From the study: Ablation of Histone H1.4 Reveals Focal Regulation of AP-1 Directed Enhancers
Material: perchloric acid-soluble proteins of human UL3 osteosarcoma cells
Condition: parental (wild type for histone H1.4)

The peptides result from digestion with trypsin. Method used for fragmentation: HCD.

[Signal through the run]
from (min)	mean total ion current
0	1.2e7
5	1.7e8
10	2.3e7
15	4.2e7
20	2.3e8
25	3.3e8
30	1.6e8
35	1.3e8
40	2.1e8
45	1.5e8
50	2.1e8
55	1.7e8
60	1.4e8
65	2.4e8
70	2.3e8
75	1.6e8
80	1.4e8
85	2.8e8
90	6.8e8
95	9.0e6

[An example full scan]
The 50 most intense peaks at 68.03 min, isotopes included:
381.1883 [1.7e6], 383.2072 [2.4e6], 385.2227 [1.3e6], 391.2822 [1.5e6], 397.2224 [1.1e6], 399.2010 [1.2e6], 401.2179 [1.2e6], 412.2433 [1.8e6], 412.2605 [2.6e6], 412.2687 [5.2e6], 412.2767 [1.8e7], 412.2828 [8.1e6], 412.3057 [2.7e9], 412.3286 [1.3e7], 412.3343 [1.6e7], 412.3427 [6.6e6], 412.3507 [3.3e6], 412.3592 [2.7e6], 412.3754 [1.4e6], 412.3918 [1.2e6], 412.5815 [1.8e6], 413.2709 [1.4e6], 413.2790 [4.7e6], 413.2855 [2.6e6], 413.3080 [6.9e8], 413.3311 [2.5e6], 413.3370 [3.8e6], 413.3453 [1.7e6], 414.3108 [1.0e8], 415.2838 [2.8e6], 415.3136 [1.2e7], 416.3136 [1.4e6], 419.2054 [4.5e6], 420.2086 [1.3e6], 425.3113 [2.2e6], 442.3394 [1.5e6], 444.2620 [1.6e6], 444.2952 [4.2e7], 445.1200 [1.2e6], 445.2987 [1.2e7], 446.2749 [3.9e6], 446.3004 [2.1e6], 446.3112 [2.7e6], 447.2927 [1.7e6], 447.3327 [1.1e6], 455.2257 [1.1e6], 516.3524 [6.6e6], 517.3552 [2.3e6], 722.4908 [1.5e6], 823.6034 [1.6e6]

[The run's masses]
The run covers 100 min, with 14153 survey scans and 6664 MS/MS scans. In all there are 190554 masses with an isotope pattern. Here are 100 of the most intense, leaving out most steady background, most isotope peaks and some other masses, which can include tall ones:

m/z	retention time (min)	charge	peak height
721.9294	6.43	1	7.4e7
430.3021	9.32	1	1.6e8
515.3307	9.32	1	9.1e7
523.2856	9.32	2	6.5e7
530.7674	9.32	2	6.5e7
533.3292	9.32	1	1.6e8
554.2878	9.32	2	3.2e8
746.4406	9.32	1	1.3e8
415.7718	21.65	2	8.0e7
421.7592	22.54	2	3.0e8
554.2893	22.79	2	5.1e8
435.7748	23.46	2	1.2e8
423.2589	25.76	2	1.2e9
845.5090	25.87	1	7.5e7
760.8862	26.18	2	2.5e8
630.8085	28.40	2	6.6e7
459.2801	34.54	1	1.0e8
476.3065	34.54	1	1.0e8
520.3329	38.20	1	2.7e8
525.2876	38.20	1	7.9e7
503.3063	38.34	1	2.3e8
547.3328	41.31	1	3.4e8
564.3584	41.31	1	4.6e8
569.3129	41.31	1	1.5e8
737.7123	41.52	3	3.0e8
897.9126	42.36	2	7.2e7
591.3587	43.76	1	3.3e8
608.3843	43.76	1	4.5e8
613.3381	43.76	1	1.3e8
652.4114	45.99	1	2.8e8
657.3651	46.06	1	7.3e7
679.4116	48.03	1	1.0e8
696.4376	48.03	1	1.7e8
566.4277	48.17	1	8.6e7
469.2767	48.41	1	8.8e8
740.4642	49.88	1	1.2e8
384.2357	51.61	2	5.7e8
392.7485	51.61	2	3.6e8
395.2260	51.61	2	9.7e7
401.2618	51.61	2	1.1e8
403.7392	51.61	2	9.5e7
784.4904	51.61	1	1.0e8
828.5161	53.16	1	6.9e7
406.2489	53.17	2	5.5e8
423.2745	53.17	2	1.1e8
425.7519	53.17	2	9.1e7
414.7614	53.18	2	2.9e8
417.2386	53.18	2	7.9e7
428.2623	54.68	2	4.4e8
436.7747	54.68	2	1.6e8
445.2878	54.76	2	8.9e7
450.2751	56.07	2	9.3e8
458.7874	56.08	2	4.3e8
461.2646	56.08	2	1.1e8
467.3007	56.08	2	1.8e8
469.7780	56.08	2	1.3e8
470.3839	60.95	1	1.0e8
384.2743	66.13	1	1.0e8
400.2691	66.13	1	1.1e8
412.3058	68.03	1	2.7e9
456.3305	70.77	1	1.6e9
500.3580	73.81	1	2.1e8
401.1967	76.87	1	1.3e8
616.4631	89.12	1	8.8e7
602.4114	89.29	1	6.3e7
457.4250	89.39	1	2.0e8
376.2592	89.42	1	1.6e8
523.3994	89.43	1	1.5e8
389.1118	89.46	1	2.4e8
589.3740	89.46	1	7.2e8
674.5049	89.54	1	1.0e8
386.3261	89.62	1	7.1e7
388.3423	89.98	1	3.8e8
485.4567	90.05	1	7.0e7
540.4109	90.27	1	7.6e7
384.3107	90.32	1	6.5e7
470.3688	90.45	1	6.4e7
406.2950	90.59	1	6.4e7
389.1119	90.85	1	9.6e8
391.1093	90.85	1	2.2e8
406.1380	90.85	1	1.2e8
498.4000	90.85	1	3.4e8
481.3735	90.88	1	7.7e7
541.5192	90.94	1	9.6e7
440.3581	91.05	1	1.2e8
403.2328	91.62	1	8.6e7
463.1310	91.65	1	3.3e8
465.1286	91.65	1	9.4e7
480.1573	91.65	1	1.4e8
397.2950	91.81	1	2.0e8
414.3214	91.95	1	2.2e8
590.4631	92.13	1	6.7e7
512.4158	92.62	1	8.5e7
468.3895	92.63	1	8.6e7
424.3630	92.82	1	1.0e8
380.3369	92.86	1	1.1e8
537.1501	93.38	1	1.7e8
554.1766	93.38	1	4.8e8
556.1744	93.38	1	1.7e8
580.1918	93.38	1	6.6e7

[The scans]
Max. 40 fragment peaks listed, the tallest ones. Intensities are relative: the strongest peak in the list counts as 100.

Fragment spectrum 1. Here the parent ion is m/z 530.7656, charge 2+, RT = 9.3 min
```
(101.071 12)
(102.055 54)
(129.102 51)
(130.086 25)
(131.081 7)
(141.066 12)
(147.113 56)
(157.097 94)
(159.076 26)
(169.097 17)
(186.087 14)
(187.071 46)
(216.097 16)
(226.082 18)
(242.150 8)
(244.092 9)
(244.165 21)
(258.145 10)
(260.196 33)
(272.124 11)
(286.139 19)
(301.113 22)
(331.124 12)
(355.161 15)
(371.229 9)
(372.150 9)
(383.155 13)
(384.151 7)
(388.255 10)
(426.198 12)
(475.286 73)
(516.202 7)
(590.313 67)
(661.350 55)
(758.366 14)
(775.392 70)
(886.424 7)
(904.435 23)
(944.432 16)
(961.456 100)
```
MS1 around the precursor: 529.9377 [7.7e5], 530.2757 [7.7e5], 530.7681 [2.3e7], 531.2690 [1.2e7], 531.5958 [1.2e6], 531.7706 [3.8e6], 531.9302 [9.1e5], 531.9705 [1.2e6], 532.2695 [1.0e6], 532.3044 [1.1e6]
Rank 1: VGENADSQIK - 99%
Annotated peaks:
  147.113 y1+ +K
  260.196 y2+ +I
  388.255 y3+ +Q
  475.286 y4+ +S
  590.313 y5+ +D
  661.350 y6+ +A
  775.392 y7+ +N
  904.435 y8+ +E
  961.456 y9+ +G
  157.097 b2+ +VG
  286.139 b3+ +E
  130.086 y1-NH3+
  371.229 y3-NH3+
  758.366 y7-NH3+
  886.424 y8-H2O+
  944.432 y9-NH3+
  383.155 b4-NH3+
  129.102 a2+
  258.145 a3+
  159.076 internal GE-CO
  186.087 internal NA
  187.071 internal GE
  216.097 internal SQ
  226.082 internal EN-H2O
  242.150 internal QI
  244.092 internal EN
  301.113 internal GEN
  331.124 internal DSQ
  372.150 internal GENA
  101.071 immonium Q
  102.055 immonium E

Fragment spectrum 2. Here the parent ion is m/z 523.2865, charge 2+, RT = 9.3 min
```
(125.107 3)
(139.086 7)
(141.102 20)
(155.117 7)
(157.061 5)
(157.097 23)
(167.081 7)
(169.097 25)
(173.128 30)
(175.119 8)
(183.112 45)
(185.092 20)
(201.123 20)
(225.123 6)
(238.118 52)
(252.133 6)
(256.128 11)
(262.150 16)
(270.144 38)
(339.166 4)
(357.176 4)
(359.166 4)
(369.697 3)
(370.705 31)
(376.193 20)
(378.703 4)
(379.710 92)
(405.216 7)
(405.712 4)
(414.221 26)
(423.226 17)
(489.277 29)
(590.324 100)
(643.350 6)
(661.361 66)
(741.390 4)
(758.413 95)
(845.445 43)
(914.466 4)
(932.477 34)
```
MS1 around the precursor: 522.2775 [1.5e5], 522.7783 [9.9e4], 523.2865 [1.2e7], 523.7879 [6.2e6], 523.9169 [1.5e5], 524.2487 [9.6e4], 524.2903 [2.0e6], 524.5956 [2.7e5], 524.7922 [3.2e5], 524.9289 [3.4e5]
Rank 1: LSSPATLNSR - 99%
Annotated peaks:
  175.119 y1+ +R
  262.150 y2+ +S
  376.193 y3+ +N
  489.277 y4+ +L
  590.324 y5+ +T
  661.361 y6+ +A
  758.413 y7+ +P
  379.710 y7++
  845.445 y8+ +S
  423.226 y8++
  932.477 y9+ +S
  201.123 b2+ +LS
  359.166 y3-NH3+
  643.350 y6-H2O+
  741.390 y7-NH3+
  370.705 y7-H2O++
  414.221 y8-H2O++
  914.466 y9-H2O+
  183.112 b2-H2O+
  270.144 b3-H2O+
  173.128 a2+
  141.102 internal PA-CO
  157.097 internal SP-CO
  167.081 internal SP-H2O
  169.097 internal PA
  185.092 internal SP
  238.118 internal SPA-H2O
  256.128 internal SPA
  357.176 internal SPAT

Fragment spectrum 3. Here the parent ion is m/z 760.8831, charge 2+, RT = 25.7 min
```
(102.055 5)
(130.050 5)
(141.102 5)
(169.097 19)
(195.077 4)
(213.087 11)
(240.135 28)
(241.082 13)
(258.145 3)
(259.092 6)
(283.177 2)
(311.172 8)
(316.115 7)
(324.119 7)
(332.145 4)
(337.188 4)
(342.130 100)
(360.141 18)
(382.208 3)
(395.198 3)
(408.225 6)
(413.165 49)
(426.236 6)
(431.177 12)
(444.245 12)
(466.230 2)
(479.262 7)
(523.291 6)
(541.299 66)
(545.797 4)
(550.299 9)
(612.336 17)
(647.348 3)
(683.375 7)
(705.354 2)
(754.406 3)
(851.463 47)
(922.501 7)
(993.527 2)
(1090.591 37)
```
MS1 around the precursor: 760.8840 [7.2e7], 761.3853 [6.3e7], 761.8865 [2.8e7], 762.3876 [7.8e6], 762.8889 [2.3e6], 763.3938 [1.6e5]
Rank 1: [+42.0106]-SETAPAAPAAAPPAEK - 99%
Annotated peaks:
  444.245 y4+
  541.299 y5+ +P
  612.336 y6+ +A
  683.375 y7+ +A
  754.406 y8+ +A
  851.463 y9+ +P
  426.236 y9++
  922.501 y10+ +A
  1090.591 y12+ +PA
  545.797 y12++
  130.050 b1+ +[+42.0106]-S
  259.092 b2+ +E
  360.141 b3+ +T
  431.177 b4+ +A
  258.145 y2-H2O+
  523.291 y5-H2O+
  241.082 b2-H2O+
  342.130 b3-H2O+
  413.165 b4-H2O+
  102.055 a1+
  332.145 a3+
  141.102 internal AP-CO
  169.097 internal AP
  240.135 internal APA
  311.172 internal APAA
  337.188 internal PAAP
  408.225 internal PAAPA
  479.262 internal PAAPAA

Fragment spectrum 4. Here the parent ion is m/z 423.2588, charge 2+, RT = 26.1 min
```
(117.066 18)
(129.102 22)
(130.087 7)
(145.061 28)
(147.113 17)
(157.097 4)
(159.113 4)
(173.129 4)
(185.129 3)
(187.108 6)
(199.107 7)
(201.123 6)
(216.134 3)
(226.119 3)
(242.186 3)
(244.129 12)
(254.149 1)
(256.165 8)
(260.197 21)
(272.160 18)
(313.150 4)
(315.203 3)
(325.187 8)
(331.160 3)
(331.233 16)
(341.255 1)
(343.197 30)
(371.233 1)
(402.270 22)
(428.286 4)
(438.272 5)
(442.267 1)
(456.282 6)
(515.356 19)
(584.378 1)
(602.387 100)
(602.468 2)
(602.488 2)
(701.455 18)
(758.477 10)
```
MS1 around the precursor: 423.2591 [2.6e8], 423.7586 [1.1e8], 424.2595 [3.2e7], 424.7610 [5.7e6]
Rank 1: SGVSLAALK - 99%
Annotated peaks:
  147.113 y1+ +K
  260.197 y2+ +L
  331.233 y3+ +A
  402.270 y4+ +A
  515.356 y5+ +L
  602.387 y6+ +S
  701.455 y7+ +V
  758.477 y8+ +G
  145.061 b2+ +SG
  244.129 b3+ +V
  331.160 b4+ +S
  129.102 y1-H2O+
  130.087 y1-NH3+
  242.186 y2-H2O+
  584.378 y6-H2O+
  371.233 y8-NH3++
  226.119 b3-H2O+
  313.150 b4-H2O+
  117.066 a2+
  216.134 a3+
  157.097 internal GV
  159.113 internal VS-CO
  173.129 internal SL-CO
  185.129 internal LA
  187.108 internal VS
  201.123 internal SL
  254.149 internal SLA-H2O
  256.165 internal LAA
  272.160 internal SLA
  343.197 internal SLAA

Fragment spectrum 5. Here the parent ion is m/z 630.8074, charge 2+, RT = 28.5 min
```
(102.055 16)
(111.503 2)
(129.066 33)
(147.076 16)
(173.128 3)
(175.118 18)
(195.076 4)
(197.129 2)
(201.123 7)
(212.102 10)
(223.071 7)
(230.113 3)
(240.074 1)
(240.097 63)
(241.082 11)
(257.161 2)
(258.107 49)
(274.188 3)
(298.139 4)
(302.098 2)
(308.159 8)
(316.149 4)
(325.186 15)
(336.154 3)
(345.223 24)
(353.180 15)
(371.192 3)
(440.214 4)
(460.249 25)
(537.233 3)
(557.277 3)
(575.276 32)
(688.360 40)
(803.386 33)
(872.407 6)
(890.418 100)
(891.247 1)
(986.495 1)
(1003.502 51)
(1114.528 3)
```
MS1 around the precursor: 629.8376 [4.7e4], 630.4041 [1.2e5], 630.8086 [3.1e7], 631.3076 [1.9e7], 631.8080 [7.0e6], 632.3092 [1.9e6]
Rank 1: EQISDIDDAVR - 99%
Annotated peaks:
  175.118 y1+ +R
  274.188 y2+ +V
  345.223 y3+ +A
  460.249 y4+ +D
  575.276 y5+ +D
  688.360 y6+ +I
  803.386 y7+ +D
  890.418 y8+ +S
  1003.502 y9+ +I
  258.107 b2+ +EQ
  371.192 b3+ +I
  257.161 y2-NH3+
  872.407 y8-H2O+
  1114.528 y10-NH3+
  240.097 b2-H2O+
  241.082 b2-NH3+
  353.180 b3-H2O+
  440.214 b4-H2O+
  102.055 a1+
  230.113 a2+
  173.128 internal IS-CO
  201.123 internal IS
  298.139 internal ISD-H2O
  302.098 internal DDA
  316.149 internal ISD

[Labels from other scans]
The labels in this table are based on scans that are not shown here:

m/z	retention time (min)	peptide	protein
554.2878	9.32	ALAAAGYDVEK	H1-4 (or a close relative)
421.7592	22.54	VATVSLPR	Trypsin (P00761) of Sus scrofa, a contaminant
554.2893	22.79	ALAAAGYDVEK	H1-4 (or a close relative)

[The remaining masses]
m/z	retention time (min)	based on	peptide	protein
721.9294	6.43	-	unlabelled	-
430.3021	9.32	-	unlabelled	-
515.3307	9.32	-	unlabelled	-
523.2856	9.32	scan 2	LSSPATLNSR	Trypsin (P00761) of Sus scrofa, a contaminant
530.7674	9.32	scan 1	VGENADSQIK	H1-0
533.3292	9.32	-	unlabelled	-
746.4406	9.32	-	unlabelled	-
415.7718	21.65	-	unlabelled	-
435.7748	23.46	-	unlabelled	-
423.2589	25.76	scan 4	SGVSLAALK	H1-4 (or a close relative)
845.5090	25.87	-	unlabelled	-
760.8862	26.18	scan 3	[+42.0106]-SETAPAAPAAAPPAEK	H1-2
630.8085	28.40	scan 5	EQISDIDDAVR	SUB1
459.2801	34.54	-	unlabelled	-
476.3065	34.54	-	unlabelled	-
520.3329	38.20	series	likely a PEG-type polymer or detergent, one of a series 44.026 Da apart in neutral mass	-
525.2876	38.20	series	likely a PEG-type polymer or detergent, one of a series 44.026 Da apart in neutral mass	-
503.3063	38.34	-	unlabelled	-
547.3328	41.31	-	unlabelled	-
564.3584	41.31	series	likely a PEG-type polymer or detergent, one of a series 44.026 Da apart in neutral mass	-
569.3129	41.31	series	likely a PEG-type polymer or detergent, one of a series 44.026 Da apart in neutral mass	-
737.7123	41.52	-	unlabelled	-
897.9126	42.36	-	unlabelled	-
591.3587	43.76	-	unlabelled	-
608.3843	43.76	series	likely a PEG-type polymer or detergent, one of a series 44.026 Da apart in neutral mass	-
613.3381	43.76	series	likely a PEG-type polymer or detergent, one of a series 44.026 Da apart in neutral mass	-
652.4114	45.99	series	likely a PEG-type polymer or detergent, one of a series 44.026 Da apart in neutral mass	-
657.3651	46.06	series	likely a PEG-type polymer or detergent, one of a series 44.026 Da apart in neutral mass	-
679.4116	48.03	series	likely a PEG-type polymer or detergent, one of a series 44.026 Da apart in neutral mass	-
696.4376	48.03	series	likely a PEG-type polymer or detergent, one of a series 44.026 Da apart in neutral mass	-
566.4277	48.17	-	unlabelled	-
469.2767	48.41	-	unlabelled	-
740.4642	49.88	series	likely a PEG-type polymer or detergent, one of a series 44.026 Da apart in neutral mass	-
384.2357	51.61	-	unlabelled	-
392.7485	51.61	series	likely a PEG-type polymer or detergent, one of a series 44.026 Da apart in neutral mass	-
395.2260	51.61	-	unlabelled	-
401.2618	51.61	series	likely a PEG-type polymer or detergent, one of a series 44.026 Da apart in neutral mass	-
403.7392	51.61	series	likely a PEG-type polymer or detergent, one of a series 44.026 Da apart in neutral mass	-
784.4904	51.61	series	likely a PEG-type polymer or detergent, one of a series 44.026 Da apart in neutral mass	-
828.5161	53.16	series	likely a PEG-type polymer or detergent, one of a series 44.026 Da apart in neutral mass	-
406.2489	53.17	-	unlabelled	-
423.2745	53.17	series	likely a PEG-type polymer or detergent, one of a series 44.026 Da apart in neutral mass	-
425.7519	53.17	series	likely a PEG-type polymer or detergent, one of a series 44.026 Da apart in neutral mass	-
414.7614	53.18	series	likely a PEG-type polymer or detergent, one of a series 44.026 Da apart in neutral mass	-
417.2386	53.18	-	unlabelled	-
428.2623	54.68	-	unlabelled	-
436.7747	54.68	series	likely a PEG-type polymer or detergent, one of a series 44.026 Da apart in neutral mass	-
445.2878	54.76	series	likely a PEG-type polymer or detergent, one of a series 44.026 Da apart in neutral mass	-
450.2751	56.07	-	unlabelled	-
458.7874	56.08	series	likely a PEG-type polymer or detergent, one of a series 44.026 Da apart in neutral mass	-
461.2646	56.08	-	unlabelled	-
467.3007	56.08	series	likely a PEG-type polymer or detergent, one of a series 44.026 Da apart in neutral mass	-
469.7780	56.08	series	likely a PEG-type polymer or detergent, one of a series 44.026 Da apart in neutral mass	-
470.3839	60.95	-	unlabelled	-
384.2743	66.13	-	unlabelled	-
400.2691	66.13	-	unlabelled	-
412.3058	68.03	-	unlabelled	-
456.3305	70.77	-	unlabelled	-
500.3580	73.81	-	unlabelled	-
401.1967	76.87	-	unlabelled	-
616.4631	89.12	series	likely a PEG-type polymer or detergent, one of a series 44.026 Da apart in neutral mass	-
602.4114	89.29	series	likely a PEG-type polymer or detergent, one of a series 44.026 Da apart in neutral mass	-
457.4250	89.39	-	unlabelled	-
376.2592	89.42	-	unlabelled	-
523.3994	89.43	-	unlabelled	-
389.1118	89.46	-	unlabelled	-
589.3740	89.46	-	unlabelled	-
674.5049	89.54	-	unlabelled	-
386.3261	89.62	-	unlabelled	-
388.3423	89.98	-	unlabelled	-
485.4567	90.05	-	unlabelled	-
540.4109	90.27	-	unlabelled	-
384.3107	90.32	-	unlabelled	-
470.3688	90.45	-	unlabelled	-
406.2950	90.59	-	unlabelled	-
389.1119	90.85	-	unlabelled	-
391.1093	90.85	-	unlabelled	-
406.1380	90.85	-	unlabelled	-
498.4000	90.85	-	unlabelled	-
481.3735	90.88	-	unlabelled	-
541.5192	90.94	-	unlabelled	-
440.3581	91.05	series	likely a PEG-type polymer or detergent, one of a series 44.026 Da apart in neutral mass	-
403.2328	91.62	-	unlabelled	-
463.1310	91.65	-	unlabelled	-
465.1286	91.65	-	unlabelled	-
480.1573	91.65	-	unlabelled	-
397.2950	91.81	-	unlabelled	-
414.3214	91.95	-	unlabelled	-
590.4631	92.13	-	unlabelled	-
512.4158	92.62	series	likely a PEG-type polymer or detergent, one of a series 44.026 Da apart in neutral mass	-
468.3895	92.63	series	likely a PEG-type polymer or detergent, one of a series 44.026 Da apart in neutral mass	-
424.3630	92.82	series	likely a PEG-type polymer or detergent, one of a series 44.026 Da apart in neutral mass	-
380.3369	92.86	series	likely a PEG-type polymer or detergent, one of a series 44.026 Da apart in neutral mass	-
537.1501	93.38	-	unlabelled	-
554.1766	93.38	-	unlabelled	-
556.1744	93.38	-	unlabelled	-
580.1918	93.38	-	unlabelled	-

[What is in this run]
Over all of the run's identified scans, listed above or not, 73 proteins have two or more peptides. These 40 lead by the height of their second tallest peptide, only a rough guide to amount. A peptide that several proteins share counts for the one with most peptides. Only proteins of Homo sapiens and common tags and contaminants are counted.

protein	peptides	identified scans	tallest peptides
Histone H1.4 (H1-4, P10412)	14	273	1.2e9 1.1e9 5.1e8
Histone H1.2 (H1-2, P16403)	3	42	2.5e8 7.6e7 3.1e6
Trypsin (P00761, Sus scrofa), a common contaminant	16	157	3.0e8 7.0e7 6.5e7
Histone H1.0 (H1-0, P07305)	6	89	6.5e7 5.3e7 3.2e7
High mobility group protein B1 (HMGB1, P09429)	12	164	3.7e7 3.4e7 2.1e7
High mobility group protein HMG-I/HMG-Y (HMGA1, P17096)	5	44	4.2e7 3.3e7 2.6e7
Histone H1.1 (H1-1, Q02539)	10	45	1.0e8 3.1e7 7.8e6
High mobility group protein B2 (HMGB2, P26583)	7	43	1.6e7 1.5e7 7.9e6
Activated RNA polymerase II transcriptional coactivator p15 (SUB1, P53999)	6	54	6.6e7 9.7e6 6.9e6
Jupiter microtubule associated homolog 1 (JPT1, Q9UK76)	10	50	1.2e7 9.5e6 3.9e6
Non-histone chromosomal protein HMG-17 (HMGN2, P05204)	2	5	1.3e7 8.2e6
Large ribosomal subunit protein uL23 (RPL23A, P62750)	8	31	1.6e7 7.7e6 5.2e6
Large ribosomal subunit protein P2 (RPLP2, P05387)	8	17	1.2e7 7.5e6 5.5e6
High mobility group protein B3 (HMGB3, O15347)	4	19	2.0e7 7.0e6 4.5e6
Histone H1.10 (H1-10, Q92522)	4	25	1.2e7 6.7e6 1.9e6
P antigen family member 2 (PAGE2, Q7Z2X7) (or a close relative)	5	44	7.1e6 6.3e6 4.8e6
Alpha-endosulfine (ENSA, O43768)	5	40	1.6e7 5.6e6 3.8e6
Ubiquitin-ribosomal protein eL40 fusion protein (UBA52, P62987) (or a close relative)	5	20	1.8e7 5.6e6 2.7e6
Superoxide dismutase [Cu-Zn] (SOD1, P00441)	3	14	2.5e7 5.3e6 3.0e5
Adapter SH3BGRL (SH3BGRL, O75368)	7	19	1.1e7 4.3e6 2.2e6
Jupiter microtubule associated homolog 2 (JPT2, Q9H910)	7	17	5.2e6 3.5e6 9.3e5
PEST proteolytic signal-containing nuclear protein (PCNP, Q8WW12)	5	17	5.0e6 3.4e6 3.2e6
Keratin, type II cytoskeletal 1 (KRT1, P04264), a common contaminant	11	26	3.3e6 3.1e6 2.2e6
cAMP-regulated phosphoprotein 19 (ARPP19, P56211)	7	31	2.7e6 2.6e6 2.1e6
Death-associated protein 1 (DAP, P51397)	3	25	3.2e6 2.2e6 1.5e6
Small ribosomal subunit protein eS25 (RPS25, P62851)	4	10	3.4e6 2.0e6 1.9e6
Histone H2A type 1-A (H2AC1, Q96QV6) (or a close relative)	2	7	8.3e6 1.9e6
Peptidyl-prolyl cis-trans isomerase A (PPIA, P62937)	2	3	3.4e6 1.8e6
Keratin, type I cytoskeletal 10 (KRT10, P13645), a common contaminant	14	24	1.6e6 1.6e6 1.1e6
28 kDa heat- and acid-stable phosphoprotein (PDAP1, Q13442)	5	10	3.4e6 1.5e6 1.2e6
Thioredoxin (TXN, P10599)	3	8	3.3e6 1.4e6 6.2e5
X-ray repair cross-complementing protein 6 (XRCC6, P12956)	8	29	4.3e6 1.3e6 5.0e5
Keratin, type II cytoskeletal 2 epidermal (KRT2, P35908), a common contaminant	7	12	1.8e6 1.2e6 7.9e5
Histone H2B type 3-B (H2BC26, Q8N257) (or a close relative)	4	7	1.6e7 1.2e6 3.6e5
DNA-directed RNA polymerase II subunit GRINL1A, isoforms 4/5 (POLR2M, Q6EEV4)	2	6	3.3e6 1.1e6
Keratin, type I cytoskeletal 9 (KRT9, P35527), a common contaminant	8	17	2.6e6 1.0e6 6.8e5
MARCKS-related protein (MARCKSL1, P49006)	4	8	5.7e6 1.0e6 8.0e5
Fatty acid-binding protein 5 (FABP5, Q01469)	2	3	1.3e6 1.0e6
Isoform 2 of Immortalization up-regulated protein (IMUP, Q9GZP8-2)	2	14	6.2e6 9.6e5
Eukaryotic translation initiation factor 4E-binding protein 1 (EIF4EBP1, Q13541)	3	10	1.9e6 8.5e5 3.8e5